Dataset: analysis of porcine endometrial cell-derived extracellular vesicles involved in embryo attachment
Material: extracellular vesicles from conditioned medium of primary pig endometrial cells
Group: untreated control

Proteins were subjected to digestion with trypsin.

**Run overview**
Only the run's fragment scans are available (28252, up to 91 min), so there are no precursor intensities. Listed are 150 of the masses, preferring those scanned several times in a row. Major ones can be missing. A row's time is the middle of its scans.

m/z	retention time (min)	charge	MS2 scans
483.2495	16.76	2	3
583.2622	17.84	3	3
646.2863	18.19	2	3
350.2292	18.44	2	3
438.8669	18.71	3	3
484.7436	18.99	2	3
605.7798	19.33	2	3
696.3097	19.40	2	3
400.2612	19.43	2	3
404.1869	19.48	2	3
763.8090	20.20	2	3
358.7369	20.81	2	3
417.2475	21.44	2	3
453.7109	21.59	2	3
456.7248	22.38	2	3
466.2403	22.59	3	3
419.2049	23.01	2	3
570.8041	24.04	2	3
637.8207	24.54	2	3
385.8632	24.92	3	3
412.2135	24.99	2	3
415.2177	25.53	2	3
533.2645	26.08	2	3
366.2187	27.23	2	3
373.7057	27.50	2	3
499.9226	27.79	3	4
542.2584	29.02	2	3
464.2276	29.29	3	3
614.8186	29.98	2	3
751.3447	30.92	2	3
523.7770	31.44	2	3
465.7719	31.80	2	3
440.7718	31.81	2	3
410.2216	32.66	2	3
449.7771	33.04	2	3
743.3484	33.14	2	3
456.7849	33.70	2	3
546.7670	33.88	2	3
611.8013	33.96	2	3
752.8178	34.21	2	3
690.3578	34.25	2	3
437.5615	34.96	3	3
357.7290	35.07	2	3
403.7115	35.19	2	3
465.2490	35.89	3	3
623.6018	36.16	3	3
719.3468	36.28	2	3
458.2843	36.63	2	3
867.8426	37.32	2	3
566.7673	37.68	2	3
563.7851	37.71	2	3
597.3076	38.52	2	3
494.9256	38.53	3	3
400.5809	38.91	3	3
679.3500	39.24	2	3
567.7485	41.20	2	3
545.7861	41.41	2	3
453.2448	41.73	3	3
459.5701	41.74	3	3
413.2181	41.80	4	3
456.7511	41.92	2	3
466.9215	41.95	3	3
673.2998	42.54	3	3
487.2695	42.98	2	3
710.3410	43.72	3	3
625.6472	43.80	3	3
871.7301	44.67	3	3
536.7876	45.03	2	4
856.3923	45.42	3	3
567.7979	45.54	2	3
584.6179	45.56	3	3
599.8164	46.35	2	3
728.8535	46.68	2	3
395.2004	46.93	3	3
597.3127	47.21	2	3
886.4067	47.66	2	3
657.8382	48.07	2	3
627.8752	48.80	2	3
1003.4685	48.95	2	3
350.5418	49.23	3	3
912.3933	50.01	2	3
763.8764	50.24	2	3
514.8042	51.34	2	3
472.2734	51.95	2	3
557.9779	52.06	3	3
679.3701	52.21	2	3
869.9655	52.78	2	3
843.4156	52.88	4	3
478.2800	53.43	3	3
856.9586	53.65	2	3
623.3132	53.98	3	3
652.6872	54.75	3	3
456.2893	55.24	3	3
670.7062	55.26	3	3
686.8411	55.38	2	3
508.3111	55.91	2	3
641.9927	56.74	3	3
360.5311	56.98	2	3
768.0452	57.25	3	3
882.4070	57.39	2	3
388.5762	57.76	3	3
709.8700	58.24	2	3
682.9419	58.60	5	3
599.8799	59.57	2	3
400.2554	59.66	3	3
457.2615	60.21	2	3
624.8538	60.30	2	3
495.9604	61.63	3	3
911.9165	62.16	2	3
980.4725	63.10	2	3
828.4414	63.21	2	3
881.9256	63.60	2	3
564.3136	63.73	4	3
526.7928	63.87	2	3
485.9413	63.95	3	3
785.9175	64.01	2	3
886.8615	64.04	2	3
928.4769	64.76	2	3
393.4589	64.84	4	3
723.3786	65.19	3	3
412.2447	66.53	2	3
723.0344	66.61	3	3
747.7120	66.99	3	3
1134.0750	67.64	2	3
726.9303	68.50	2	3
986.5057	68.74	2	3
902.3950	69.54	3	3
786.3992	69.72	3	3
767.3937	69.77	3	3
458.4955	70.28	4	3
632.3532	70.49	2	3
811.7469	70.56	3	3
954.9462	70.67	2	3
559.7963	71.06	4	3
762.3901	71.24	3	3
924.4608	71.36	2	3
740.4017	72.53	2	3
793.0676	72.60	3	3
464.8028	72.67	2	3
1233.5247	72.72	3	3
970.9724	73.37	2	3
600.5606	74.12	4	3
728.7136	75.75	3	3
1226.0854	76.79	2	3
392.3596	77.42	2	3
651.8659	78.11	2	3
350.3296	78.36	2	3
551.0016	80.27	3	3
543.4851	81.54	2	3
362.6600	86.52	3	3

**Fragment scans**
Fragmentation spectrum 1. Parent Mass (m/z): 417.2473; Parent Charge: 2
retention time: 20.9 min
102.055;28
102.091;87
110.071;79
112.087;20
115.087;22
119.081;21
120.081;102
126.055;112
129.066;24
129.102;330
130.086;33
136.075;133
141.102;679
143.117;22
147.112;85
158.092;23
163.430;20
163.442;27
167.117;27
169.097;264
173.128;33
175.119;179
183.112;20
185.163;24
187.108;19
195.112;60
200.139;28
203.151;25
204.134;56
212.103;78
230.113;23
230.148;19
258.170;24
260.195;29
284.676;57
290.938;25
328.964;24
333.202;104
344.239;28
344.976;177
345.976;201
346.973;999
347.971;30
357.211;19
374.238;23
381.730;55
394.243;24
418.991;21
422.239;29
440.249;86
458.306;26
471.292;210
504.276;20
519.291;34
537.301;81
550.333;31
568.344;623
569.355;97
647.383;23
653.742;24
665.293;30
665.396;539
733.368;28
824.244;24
Top candidate: APPPPNLK 0.99
From: Crumbs cell polarity complex component 3 (CRB3, A0A4X1VQQ4)
Interpreted peaks:
mz,ion
129.102,y1-H2O
130.086,y1-NH3
141.102,a2
147.112,y1
167.117,internal PP-CO
169.097,b2
195.112,internal PP
212.103,internal PN
260.195,y2
284.676,y5++
333.202,y6++
357.211,y3-NH3
374.238,y3
381.730,y7++
422.239,internal PPNL
471.292,y4
519.291,internal PPPNL
568.344,y5
665.396,y6

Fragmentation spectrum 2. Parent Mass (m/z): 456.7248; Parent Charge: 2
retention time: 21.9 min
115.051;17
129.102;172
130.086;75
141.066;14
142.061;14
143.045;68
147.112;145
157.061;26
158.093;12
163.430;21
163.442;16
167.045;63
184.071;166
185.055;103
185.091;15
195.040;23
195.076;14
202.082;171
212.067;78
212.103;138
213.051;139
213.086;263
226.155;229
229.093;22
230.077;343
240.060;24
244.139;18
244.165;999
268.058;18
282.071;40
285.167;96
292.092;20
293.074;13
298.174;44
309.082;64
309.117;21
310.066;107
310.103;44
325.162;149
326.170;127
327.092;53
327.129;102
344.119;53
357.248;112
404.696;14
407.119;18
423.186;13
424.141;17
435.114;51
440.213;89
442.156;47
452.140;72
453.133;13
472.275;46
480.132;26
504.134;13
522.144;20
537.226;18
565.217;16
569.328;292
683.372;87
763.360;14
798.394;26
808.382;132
Top candidate: NDNPDIPK 0.99
From: Albumin (ALB, P08835)
Interpreted peaks:
mz,ion
129.102,y1-H2O
130.086,y1-NH3
147.112,y1
185.091,internal PD-CO
202.082,a2
212.067,b2-H2O
212.103,internal NP
213.051,b2-NH3
213.086,internal PD
226.155,y2-H2O
230.077,b2
244.165,y2
285.167,y5++
326.170,internal PDI
327.092,b3-NH3
327.129,internal DNP
344.119,b3
357.248,y3
424.141,b4-NH3
440.213,internal NPDI
442.156,internal DNPD
472.275,y4
569.328,y5
683.372,y6
798.394,y7

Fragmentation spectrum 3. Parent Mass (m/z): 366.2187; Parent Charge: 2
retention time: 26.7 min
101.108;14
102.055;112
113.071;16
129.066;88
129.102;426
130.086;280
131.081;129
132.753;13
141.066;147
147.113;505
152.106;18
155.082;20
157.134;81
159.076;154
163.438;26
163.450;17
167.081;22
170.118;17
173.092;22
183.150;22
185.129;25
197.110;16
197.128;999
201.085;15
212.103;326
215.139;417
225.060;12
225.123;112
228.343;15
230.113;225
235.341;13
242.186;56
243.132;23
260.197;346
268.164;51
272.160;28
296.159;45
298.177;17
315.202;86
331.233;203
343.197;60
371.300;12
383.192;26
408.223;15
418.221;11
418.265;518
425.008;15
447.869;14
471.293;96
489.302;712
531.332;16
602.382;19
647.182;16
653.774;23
Top candidate: ELASALK 0.99
From: Annexin A2 (ANXA2, P19620)
Interpreted peaks:
mz,ion
101.108,K immonium
102.055,a1
129.102,y1-H2O
130.086,y1-NH3
131.081,internal AS-CO
141.066,internal AS-H2O
147.113,y1
157.134,internal LA-CO
159.076,internal AS
185.129,internal LA
212.103,internal ASA-H2O
215.139,a2
225.123,b2-H2O
230.113,internal ASA
242.186,y2-H2O
243.132,b2
260.197,y2
272.160,internal LAS
296.159,b3-H2O
331.233,y3
343.197,internal LASA
383.192,b4-H2O
418.265,y4
471.293,y5-H2O
489.302,y5
602.382,y6

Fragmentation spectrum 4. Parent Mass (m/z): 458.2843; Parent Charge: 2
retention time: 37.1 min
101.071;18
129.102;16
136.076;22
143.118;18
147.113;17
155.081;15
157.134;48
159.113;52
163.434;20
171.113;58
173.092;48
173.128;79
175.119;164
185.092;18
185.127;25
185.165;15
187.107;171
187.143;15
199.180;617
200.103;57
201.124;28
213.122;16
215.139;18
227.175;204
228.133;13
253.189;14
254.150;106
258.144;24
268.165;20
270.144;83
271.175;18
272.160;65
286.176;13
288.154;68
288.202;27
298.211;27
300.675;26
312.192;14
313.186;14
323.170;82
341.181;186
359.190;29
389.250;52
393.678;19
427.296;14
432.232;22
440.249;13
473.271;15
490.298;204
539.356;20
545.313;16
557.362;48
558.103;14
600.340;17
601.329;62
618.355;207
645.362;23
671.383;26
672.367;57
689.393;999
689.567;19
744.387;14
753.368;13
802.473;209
Top candidate: LLAQTTLR 0.99
From: Erythrocyte band 7 integral membrane protein isoform a (STOM_tv1, K9J6J2)
Interpreted peaks:
mz,ion
101.071,Q immonium
157.134,internal LA-CO
175.119,y1
185.127,internal LA
187.143,internal TL-CO
199.180,a2
200.103,internal AQ
215.139,internal TL
227.175,b2
271.175,y2-NH3
288.202,y2
298.211,b3
300.675,y5-H2O++
313.186,internal LAQ
389.250,y3
473.271,y4-NH3
490.298,y4
600.340,y5-H2O
601.329,y5-NH3
618.355,y5
671.383,y6-H2O
672.367,y6-NH3
689.393,y6
802.473,y7

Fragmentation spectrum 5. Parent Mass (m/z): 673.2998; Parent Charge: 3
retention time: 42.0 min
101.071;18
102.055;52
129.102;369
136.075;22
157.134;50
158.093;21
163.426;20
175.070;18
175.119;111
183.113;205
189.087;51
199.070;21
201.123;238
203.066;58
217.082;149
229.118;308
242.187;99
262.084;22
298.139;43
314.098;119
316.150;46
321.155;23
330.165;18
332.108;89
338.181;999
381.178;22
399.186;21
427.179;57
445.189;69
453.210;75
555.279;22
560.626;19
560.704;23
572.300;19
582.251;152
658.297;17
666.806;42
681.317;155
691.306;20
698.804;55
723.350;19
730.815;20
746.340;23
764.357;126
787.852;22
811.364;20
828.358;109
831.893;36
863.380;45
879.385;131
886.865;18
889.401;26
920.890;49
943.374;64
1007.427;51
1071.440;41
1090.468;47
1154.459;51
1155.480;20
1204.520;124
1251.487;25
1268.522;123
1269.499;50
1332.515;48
Top candidate: LDSELKNM(ox)QDM(ox)VEDYR 0.99
From: Keratin, type II cytoskeletal 1 (KRT1, P04264, Homo sapiens) (or a close relative), a common contaminant
Interpreted peaks:
mz,ion
101.071,Q immonium
102.055,E immonium
136.075,Y immonium
158.093,y1-NH3
175.070,internal DS-CO
175.119,y1
189.087,internal SE-CO
199.070,internal SE-H2O
201.123,a2
203.066,internal DS
217.082,internal SE
229.118,b2
242.187,internal LK
262.084,internal NM(ox)
298.139,b3-H2O
314.098,internal DSE-H2O
316.150,b3
321.155,y2-NH3
330.165,internal SEL
332.108,internal DSE
338.181,y2
427.179,b4-H2O
445.189,b4
453.210,y3
582.251,y4
681.317,y5
730.815,y11++
764.357,y6-CH4SO
828.358,y6
879.385,y7-CH4SO
943.374,y7
1071.440,y8
1268.522,y10-CH4SO
1332.515,y10

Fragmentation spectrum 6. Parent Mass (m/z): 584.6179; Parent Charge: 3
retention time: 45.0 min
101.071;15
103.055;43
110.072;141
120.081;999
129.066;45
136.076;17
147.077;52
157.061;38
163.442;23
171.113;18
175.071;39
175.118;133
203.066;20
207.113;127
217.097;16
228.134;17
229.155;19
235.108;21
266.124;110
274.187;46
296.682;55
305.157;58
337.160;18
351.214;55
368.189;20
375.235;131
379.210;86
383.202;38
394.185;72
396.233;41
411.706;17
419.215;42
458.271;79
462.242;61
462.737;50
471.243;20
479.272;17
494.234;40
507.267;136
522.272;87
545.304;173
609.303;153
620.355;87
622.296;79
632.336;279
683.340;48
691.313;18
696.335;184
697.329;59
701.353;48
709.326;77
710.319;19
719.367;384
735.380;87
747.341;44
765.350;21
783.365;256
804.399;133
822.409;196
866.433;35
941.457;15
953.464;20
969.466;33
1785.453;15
Top candidate: LGAHQLDSFSSSM(ox)TVR 0.99
From: Peptidase S1 domain-containing protein (PRSS8, A0A8D0TX74)
Interpreted peaks:
mz,ion
101.071,Q immonium
110.072,H immonium
120.081,F immonium
129.066,internal GA
147.077,internal SS-CO
157.061,internal SS-H2O
171.113,b2
175.071,internal SS
175.118,y1
203.066,internal DS
207.113,internal SF-CO
217.097,internal SF-H2O
235.108,internal SF
266.124,internal HQ
274.187,y2
305.157,y5++
337.160,internal AHQ
351.214,a4
368.189,b7++
375.235,y3
379.210,b4
394.185,internal GAHQ
411.706,b8++
458.271,y4-CH4SO
479.272,a5
494.234,internal HQLD
507.267,b5
522.272,y4
545.304,y5-CH4SO
609.303,y5
620.355,b6
632.336,y6-CH4SO
696.335,y6
719.367,y7-CH4SO
735.380,b7
747.341,y13-NH3++
765.350,y7-H2O
783.365,y7
804.399,b8-H2O
822.409,b8
866.433,y8-CH4SO
953.464,y9-CH4SO
969.466,b9

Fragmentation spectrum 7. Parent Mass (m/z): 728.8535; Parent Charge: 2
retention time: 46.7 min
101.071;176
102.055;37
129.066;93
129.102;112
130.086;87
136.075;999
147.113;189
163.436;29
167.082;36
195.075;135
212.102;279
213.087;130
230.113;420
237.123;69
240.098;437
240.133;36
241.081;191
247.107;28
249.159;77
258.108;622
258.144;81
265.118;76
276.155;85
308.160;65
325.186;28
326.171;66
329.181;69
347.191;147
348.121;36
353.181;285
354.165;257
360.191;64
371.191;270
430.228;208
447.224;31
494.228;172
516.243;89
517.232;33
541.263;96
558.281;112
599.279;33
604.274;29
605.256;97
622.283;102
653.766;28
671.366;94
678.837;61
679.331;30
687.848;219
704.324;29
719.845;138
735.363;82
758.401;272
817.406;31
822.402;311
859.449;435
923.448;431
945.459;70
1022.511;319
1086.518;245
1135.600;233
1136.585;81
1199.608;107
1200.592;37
Top candidate: QELYTSLQM(ox)AEK 0.99
From: Clusterin (CLU, Q29549)
Interpreted peaks:
mz,ion
101.071,a1
102.055,E immonium
129.102,y1-H2O
130.086,y1-NH3
136.075,Y immonium
147.113,y1
230.113,a2
237.123,internal YT-CO
240.098,b2-H2O
241.081,b2-NH3
247.107,internal YT-H2O
258.108,b2
258.144,y2-H2O
265.118,internal YT
276.155,y2
329.181,y3-H2O
347.191,y3
348.121,internal M(ox)AE
353.181,b3-H2O
354.165,b3-NH3
371.191,b3
430.228,y4-CH4SO
494.228,y4
516.243,b4-H2O
517.232,b4-NH3
604.274,y5-H2O
605.256,y5-NH3
622.283,y5
704.324,b6-H2O
719.845,precursor-H2O++
735.363,y6
758.401,y7-CH4SO
817.406,b7-H2O
822.402,y7
859.449,y8-CH4SO
923.448,y8
945.459,b8-H2O
1022.511,y9-CH4SO
1086.518,y9
1135.600,y10-CH4SO
1199.608,y10

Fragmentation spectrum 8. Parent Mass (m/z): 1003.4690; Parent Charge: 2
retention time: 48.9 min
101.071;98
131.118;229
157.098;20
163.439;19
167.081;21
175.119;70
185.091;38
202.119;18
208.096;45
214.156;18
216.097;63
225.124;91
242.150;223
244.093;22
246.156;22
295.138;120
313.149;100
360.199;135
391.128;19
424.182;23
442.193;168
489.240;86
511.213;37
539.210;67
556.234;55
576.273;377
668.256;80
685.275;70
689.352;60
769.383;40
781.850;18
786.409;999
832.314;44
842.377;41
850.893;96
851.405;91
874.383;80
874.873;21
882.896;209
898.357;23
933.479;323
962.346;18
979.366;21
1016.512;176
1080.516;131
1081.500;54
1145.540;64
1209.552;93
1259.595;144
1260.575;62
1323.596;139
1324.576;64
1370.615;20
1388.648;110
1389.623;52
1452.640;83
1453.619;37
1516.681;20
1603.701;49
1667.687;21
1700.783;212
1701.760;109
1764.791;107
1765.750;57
Top candidate: LQPSQENEM(ox)FPISENAR 0.99
From: Uncharacterized protein (A0A8D0HUW8)
Interpreted peaks:
mz,ion
101.071,Q immonium
157.098,internal PS-CO
167.081,internal PS-H2O
175.119,y1
185.091,internal PS
214.156,a2
216.097,internal SQ
225.124,b2-NH3
242.150,b2
244.093,internal EN
246.156,y2
295.138,internal QPS-H2O
313.149,internal QPS
360.199,y3
391.128,internal NEM(ox)
442.193,internal PSQE
489.240,y4
556.234,internal PSQEN
576.273,y5
685.275,internal PSQENE
689.352,y6
769.383,y7-NH3
781.850,y13-H2O++
786.409,y7
850.893,y15-CH4SO++
874.383,y15-NH3++
882.896,y15++
933.479,y8
1016.512,y9-CH4SO
1080.516,y9
1209.552,y10
1259.595,y11-CH4SO
1323.596,y11
1388.648,y12-CH4SO
1452.640,y12
1700.783,y15-CH4SO
1764.791,y15

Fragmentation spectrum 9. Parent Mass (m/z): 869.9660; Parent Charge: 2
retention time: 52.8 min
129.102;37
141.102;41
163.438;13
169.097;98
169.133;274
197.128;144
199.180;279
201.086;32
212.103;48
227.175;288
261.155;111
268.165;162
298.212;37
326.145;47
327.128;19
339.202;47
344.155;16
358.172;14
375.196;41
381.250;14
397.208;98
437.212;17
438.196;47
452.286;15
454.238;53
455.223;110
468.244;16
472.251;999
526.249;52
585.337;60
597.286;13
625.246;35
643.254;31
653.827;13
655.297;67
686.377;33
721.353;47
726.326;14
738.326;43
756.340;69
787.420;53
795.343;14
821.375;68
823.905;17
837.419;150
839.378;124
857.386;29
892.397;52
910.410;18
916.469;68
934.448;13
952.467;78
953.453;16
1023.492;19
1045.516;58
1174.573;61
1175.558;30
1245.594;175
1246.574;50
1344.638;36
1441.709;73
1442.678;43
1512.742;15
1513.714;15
Top candidate: LIAPVAEEETTIPNNK 0.99
From: L-lactate dehydrogenase B chain (LDHB, P00336)
Interpreted peaks:
mz,ion
129.102,y1-H2O
141.102,internal AP-CO
169.097,internal AP
169.133,internal PV-CO
197.128,internal PV
199.180,a2
201.086,internal AE
212.103,internal PN
227.175,b2
261.155,y2
268.165,internal APV
298.212,b3
326.145,internal PNN
339.202,internal APVA
358.172,y3-NH3
375.196,y3
381.250,internal IAPV
397.208,internal PVAE
454.238,y4-H2O
455.223,y4-NH3
472.251,y4
526.249,internal PVAEE
585.337,y5
686.377,y6
721.353,y13++
787.420,y7
916.469,y8
1045.516,y9
1174.573,y10
1245.594,y11
1344.638,y12
1441.709,y13
1512.742,y14

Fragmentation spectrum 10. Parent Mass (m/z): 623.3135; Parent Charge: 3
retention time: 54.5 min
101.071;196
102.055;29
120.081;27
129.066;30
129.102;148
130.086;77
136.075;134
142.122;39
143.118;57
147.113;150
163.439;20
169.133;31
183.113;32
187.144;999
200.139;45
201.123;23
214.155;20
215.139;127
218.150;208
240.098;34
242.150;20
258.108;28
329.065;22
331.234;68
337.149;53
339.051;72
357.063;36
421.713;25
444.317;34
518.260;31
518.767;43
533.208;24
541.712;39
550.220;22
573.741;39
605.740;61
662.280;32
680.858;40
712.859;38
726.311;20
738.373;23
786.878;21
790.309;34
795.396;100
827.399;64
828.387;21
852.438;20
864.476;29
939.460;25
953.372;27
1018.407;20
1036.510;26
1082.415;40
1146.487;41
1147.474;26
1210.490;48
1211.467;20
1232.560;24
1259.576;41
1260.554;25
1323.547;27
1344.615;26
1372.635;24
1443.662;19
Top candidate: TLNDM(ox)RQEYEQLIAK 0.99
From: Keratin, type I cytoskeletal 9 (KRT9, P35527, Homo sapiens) (or a close relative), a common contaminant
Interpreted peaks:
mz,ion
101.071,Q immonium
102.055,E immonium
129.102,y1-H2O
130.086,y1-NH3
136.075,Y immonium
147.113,y1
187.144,a2
200.139,y2-H2O
201.123,y2-NH3
214.155,internal QL-CO
215.139,b2
218.150,y2
240.098,internal QE-H2O
242.150,internal QL
258.108,internal QE
331.234,y3
444.317,y4
712.859,y11++
795.396,y13-CH4SO++
827.399,y13++
864.476,y7
1232.560,b10-CH4SO

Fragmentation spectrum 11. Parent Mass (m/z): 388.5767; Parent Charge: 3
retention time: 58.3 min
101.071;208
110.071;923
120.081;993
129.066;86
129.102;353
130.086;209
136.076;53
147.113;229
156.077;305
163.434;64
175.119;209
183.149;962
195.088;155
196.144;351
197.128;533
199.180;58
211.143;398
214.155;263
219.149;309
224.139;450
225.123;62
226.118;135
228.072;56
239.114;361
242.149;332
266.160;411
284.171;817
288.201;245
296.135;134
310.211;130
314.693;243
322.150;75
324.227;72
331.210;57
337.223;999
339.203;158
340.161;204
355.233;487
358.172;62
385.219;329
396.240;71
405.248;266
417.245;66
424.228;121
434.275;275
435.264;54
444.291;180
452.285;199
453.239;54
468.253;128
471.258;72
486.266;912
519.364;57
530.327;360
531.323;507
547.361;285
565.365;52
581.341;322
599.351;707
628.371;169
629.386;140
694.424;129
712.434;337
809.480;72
Top candidate: QLLPLLTTHK 0.99
From: Tartrate-resistant acid phosphatase type 5 (ACP5, P09889)
Interpreted peaks:
mz,ion
101.071,a1
110.071,H immonium
129.102,y1-H2O
130.086,y1-NH3
147.113,y1
183.149,internal LP-CO
211.143,internal LP
214.155,a2
224.139,b2-H2O
225.123,b2-NH3
239.114,internal TH
242.149,b2
266.160,y2-H2O
284.171,y2
322.150,internal TTH-H2O
324.227,internal LLP
337.223,b3-H2O
340.161,internal TTH
355.233,b3
385.219,y3
396.240,y7-H2O++
405.248,y7++
434.275,b4-H2O
452.285,b4
468.253,y4-H2O
486.266,y4
547.361,b5-H2O
565.365,b5
581.341,y5-H2O
599.351,y5
694.424,y6-H2O
712.434,y6
809.480,y7

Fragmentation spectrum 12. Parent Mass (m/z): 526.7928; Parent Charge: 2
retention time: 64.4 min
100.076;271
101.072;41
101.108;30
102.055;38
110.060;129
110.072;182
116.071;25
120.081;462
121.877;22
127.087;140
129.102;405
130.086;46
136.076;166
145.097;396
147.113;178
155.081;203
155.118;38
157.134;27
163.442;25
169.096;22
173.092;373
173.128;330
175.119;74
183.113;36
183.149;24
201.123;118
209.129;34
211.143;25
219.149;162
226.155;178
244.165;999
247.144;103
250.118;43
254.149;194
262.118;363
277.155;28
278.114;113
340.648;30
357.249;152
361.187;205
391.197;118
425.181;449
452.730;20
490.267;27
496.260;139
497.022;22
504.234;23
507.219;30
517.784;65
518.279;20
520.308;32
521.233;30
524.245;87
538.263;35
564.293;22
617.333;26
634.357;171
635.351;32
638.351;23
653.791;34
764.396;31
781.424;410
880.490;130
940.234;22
Top candidate: ATVFNYLPK 0.99
From: Alpha-2-macroglobulin (A0A480SMD8)
Interpreted peaks:
mz,ion
101.108,K immonium
120.081,F immonium
129.102,y1-H2O
130.086,y1-NH3
136.076,Y immonium
145.097,a2
147.113,y1
155.081,b2-H2O
173.092,b2
173.128,internal TV-CO
183.113,internal TV-H2O
183.149,internal LP-CO
201.123,internal TV
211.143,internal LP
219.149,internal VF-CO
226.155,y2-H2O
244.165,y2
247.144,internal VF
250.118,internal NY-CO
254.149,b3-H2O
262.118,internal FN
277.155,internal YL
278.114,internal NY
357.249,y3
361.187,internal VFN
391.197,internal NYL
425.181,internal FNY
517.784,precursor-H2O++
518.279,precursor-NH3++
520.308,y4
538.263,internal FNYL
617.333,y5-NH3
634.357,y5
764.396,y6-NH3
781.424,y6
880.490,y7

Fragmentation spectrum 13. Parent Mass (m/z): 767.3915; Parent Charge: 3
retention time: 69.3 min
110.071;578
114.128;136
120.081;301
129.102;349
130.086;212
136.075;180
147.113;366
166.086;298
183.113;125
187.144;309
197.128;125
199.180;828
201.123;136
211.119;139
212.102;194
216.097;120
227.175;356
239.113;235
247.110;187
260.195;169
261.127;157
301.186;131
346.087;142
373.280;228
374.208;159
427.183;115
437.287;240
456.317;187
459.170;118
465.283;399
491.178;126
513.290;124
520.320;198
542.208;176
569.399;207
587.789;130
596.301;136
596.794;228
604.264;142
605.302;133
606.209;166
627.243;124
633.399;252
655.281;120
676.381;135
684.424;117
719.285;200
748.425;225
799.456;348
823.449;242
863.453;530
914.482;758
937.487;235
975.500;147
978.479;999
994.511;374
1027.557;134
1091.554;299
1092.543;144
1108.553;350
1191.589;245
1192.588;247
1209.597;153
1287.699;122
Top candidate: IITHPNFNGNTLDN(deam)DIM(ox)LIK 0.99
From: Trypsin (P00761)
Interpreted peaks:
mz,ion
110.071,H immonium
120.081,F immonium
129.102,y1-H2O
130.086,y1-NH3
147.113,y1
187.144,y3++
199.180,a2
211.119,internal TH-CO
212.102,internal PN
216.097,internal NT
227.175,b2
239.113,internal TH
260.195,y2
261.127,internal IM(ox)
346.087,internal DN(deam)D
373.280,y3
374.208,internal IM(ox)L
437.287,a4
456.317,y4-CH4SO
459.170,internal LDN(deam)D
465.283,b4
491.178,internal N(deam)DIM(ox)
520.320,y4
569.399,y5-CH4SO
596.301,b11-H2O++
596.794,b11-NH3++
605.302,b11++
633.399,y5
676.381,b6
684.424,y6-CH4SO
748.425,y6
799.456,y7-CH4SO
823.449,b7
863.453,y7
914.482,y8-CH4SO
937.487,b8
978.479,y8
994.511,b9
1091.554,y9
1108.553,b10
1191.589,b11-H2O
1192.588,b11-H2O isotope
1209.597,b11

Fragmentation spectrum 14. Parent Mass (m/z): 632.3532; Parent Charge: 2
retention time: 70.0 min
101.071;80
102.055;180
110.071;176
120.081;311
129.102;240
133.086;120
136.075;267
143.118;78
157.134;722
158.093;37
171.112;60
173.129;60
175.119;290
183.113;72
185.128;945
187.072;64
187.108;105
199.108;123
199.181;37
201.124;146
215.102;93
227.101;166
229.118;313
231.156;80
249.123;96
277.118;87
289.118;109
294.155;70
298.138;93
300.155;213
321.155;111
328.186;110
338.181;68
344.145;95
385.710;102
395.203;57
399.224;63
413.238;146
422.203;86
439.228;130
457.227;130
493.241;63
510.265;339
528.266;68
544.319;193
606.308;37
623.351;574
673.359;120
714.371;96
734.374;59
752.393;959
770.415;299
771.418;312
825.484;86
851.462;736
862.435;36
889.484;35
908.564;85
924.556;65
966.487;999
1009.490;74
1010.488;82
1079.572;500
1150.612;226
Top candidate: LALDVEIATYR 0.99
From: Keratin, type II cytoskeletal 5 (KRT5, P13647, Homo sapiens) (or a close relative), a common contaminant
Interpreted peaks:
mz,ion
102.055,E immonium
136.075,Y immonium
157.134,a2
158.093,y1-NH3
175.119,y1
185.128,b2
187.108,internal DV-CO
201.124,internal LD-CO
215.102,internal DV
229.118,internal LD
300.155,internal ALD
321.155,y2-NH3
328.186,internal LDV
338.181,y2
344.145,internal DVE
399.224,internal ALDV
413.238,b4
422.203,y3-NH3
439.228,y3
457.227,internal LDVE
493.241,y4-NH3
510.265,y4
623.351,y5
752.393,y6
851.462,y7
966.487,y8
1079.572,y9
1150.612,y10

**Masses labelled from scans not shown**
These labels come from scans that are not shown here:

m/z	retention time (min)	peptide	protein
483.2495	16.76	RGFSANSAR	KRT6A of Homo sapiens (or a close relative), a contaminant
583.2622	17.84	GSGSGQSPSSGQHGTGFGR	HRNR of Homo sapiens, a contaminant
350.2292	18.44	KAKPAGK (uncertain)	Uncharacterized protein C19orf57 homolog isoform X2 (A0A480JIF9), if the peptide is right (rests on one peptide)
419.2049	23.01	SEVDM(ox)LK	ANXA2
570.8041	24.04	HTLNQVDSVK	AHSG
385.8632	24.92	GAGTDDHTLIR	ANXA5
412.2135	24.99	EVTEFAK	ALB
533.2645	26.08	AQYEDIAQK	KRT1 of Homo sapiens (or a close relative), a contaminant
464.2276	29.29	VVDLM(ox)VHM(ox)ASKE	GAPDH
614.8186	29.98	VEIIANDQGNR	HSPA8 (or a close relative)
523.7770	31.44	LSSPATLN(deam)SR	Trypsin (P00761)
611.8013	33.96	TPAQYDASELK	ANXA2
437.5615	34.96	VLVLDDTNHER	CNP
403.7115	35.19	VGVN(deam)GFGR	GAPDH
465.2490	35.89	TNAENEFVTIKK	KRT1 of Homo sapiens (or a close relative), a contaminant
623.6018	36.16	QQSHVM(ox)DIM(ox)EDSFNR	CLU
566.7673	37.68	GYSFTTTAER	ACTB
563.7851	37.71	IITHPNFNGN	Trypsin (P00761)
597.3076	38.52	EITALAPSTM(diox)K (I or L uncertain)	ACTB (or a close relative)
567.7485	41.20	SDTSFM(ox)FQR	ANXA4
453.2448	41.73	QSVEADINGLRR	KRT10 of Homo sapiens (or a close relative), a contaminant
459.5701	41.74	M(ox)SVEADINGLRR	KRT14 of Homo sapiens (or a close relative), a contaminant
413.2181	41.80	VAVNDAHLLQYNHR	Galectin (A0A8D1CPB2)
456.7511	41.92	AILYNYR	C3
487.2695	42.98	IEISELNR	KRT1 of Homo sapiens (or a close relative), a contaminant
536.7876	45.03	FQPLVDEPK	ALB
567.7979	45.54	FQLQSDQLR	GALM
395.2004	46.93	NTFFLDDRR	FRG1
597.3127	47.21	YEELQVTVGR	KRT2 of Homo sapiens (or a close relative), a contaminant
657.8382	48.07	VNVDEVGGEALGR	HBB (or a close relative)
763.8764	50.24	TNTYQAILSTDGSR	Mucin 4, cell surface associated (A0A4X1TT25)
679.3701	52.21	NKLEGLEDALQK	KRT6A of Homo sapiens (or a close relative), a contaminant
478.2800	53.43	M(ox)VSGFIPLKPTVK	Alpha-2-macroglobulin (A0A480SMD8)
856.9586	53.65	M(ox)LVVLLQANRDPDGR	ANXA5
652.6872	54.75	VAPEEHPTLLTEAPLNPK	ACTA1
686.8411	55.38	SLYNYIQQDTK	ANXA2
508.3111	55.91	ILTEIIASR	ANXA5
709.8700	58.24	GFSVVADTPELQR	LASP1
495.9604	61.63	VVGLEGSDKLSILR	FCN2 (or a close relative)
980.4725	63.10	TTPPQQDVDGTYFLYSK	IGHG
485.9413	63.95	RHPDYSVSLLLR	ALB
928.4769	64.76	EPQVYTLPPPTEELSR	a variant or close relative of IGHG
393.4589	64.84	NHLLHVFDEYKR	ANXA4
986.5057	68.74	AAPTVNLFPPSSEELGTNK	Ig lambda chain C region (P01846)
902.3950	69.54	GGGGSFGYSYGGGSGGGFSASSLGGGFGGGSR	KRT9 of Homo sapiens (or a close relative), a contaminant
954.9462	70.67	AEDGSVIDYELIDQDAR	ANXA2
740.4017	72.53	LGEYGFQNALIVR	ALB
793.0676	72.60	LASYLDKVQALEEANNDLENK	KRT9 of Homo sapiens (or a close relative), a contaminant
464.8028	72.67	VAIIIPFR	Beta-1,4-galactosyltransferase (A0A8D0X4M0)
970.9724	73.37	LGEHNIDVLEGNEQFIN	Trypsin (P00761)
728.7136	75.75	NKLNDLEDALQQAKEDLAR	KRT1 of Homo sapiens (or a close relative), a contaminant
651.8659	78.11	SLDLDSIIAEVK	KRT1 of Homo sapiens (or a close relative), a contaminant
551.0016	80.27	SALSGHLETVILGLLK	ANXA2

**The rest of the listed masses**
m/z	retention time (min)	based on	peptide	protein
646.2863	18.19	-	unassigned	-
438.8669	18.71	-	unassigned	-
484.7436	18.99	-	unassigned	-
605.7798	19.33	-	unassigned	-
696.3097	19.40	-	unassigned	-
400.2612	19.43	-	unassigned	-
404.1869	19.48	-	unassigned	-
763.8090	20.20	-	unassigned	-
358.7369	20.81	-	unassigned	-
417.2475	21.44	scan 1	APPPPNLK	CRB3
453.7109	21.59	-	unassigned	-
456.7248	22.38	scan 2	NDNPDIPK	ALB
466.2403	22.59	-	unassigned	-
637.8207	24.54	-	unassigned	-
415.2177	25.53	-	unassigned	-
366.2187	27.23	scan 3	ELASALK	ANXA2
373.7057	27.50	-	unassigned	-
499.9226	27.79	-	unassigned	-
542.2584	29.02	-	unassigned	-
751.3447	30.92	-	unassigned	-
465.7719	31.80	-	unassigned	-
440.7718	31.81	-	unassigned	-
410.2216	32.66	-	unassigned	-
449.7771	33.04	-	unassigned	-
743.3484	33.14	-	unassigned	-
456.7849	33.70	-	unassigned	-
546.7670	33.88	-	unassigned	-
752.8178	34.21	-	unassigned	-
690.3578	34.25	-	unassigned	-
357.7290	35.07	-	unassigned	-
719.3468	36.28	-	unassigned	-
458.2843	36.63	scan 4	LLAQTTLR	Erythrocyte band 7 integral membrane protein isoform a (K9J6J2)
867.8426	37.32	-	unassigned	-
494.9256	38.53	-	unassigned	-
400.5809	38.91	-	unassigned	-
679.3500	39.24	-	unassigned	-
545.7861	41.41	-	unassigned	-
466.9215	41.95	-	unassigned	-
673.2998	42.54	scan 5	LDSELKNM(ox)QDM(ox)VEDYR	KRT1 of Homo sapiens (or a close relative), a contaminant
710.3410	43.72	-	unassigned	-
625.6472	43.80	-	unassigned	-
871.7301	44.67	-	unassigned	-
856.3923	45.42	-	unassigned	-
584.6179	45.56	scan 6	LGAHQLDSFSSSM(ox)TVR	PRSS8
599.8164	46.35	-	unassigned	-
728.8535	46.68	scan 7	QELYTSLQM(ox)AEK	CLU
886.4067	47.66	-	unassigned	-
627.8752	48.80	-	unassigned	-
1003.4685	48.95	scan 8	LQPSQENEM(ox)FPISENAR	Uncharacterized protein (A0A8D0HUW8)
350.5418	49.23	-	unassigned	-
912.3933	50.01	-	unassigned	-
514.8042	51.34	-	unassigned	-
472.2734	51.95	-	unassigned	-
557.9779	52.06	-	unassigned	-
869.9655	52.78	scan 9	LIAPVAEEETTIPNNK	LDHB
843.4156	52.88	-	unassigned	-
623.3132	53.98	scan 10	TLNDM(ox)RQEYEQLIAK	KRT9 of Homo sapiens (or a close relative), a contaminant
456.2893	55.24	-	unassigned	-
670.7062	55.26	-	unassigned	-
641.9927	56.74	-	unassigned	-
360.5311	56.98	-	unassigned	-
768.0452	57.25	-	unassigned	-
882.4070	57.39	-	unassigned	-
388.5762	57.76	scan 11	QLLPLLTTHK	ACP5
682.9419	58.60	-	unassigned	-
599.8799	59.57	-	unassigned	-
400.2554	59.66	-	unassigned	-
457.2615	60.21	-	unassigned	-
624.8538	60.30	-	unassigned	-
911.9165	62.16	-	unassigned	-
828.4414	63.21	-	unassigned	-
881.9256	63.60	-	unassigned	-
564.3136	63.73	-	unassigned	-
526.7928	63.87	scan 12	ATVFNYLPK	Alpha-2-macroglobulin (A0A480SMD8)
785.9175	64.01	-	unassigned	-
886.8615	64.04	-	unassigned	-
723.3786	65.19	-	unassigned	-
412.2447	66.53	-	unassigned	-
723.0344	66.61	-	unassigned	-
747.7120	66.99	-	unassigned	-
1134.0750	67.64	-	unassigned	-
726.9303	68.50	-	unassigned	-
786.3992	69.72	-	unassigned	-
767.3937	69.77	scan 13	IITHPNFNGNTLDN(deam)DIM(ox)LIK	Trypsin (P00761)
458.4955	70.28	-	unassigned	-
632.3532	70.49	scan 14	LALDVEIATYR	KRT5 of Homo sapiens (or a close relative), a contaminant
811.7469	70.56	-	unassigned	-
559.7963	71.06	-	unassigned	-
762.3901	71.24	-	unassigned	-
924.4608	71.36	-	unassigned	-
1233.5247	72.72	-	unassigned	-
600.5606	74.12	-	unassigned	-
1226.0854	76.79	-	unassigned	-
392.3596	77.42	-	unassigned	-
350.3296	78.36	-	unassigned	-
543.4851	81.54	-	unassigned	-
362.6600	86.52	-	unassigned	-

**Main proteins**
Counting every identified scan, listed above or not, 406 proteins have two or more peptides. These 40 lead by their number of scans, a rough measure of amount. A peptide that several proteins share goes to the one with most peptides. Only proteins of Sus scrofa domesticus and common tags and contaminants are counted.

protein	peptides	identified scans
Keratin, type II cytoskeletal 1 (KRT1, P04264, Homo sapiens), a common contaminant	52	197
Albumin (ALB, P08835)	59	172
Keratin, type I cytoskeletal 9 (KRT9, P35527, Homo sapiens), a common contaminant	43	167
Trypsin (P00761)	23	123
Annexin A2 (ANXA2, P19620)	33	113
Actin, cytoplasmic 1 (ACTB, Q6QAQ1)	40	111
Keratin, type I cytoskeletal 14 (KRT14, P02533, Homo sapiens), a common contaminant	31	86
Annexin (ANXA5, A0A8D0QF74)	26	75
Alpha-2-macroglobulin (A0A480SMD8)	34	72
Glyceraldehyde-3-phosphate dehydrogenase (GAPDH, P00355)	27	70
Keratin, type I cytoskeletal 10 (KRT10, P13645, Homo sapiens), a common contaminant	27	70
Complement C3 (C3, P01025)	46	66
IgG heavy chain (IGHG, L8B0R9)	29	61
Hemoglobin subunit beta (HBB, P02067)	14	61
Annexin A4 (ANXA4, P08132)	24	55
Fructose-bisphosphate aldolase (ALDOA, A0A8D1HN75)	23	55
Keratin, type II cytoskeletal 5 (KRT5, P13647, Homo sapiens), a common contaminant	30	54
Annexin A1 (ANXA1, P19619)	23	48
Serotransferrin (TF, P09571)	31	40
Haptoglobin (HP, Q8SPS7)	16	39
Gelsolin (GSN, P20305)	22	34
Clusterin (CLU, Q29549)	14	34
Heat shock protein HSP 90-alpha (HSP90AA1, O02705)	25	33
Keratin, type II cytoskeletal 2 epidermal (KRT2, P35908, Homo sapiens), a common contaminant	22	33
MHC class I antigen (SLA-2, A1YH82)	24	32
Syndecan binding protein (SDCBP, A0A4X1SNY0)	14	31
Ig mu chain C region (A0A8D0WBN2)	19	30
Ceruloplasmin (I3VKE6)	17	28
Erythrocyte band 7 integral membrane protein isoform a (STOM_tv1, K9J6J2)	15	27
Desmoplakin (A0A480EUM4)	22	26
Guanine nucleotide-binding protein G(q) subunit alpha (GNAQ, Q2PKF4)	15	26
RNA helicase (A0A8D1XGK8)	15	26
Guanine nucleotide-binding protein G(s) subunit alpha (GNAS, P29797)	13	26
L-lactate dehydrogenase B chain (LDHB, P00336)	11	25
Alkaline phosphatase (ALPL, A0A8D1WF37)	12	24
14-3-3 protein epsilon (CRK, A0A8D0U348)	11	24
Apolipoprotein A-IV (APOA4, O46409)	17	23
L-lactate dehydrogenase A chain (LDHA, P00339)	12	23
Apolipoprotein E (APOE, P18650)	14	22
Hornerin (HRNR, Q86YZ3, Homo sapiens), a common contaminant	10	22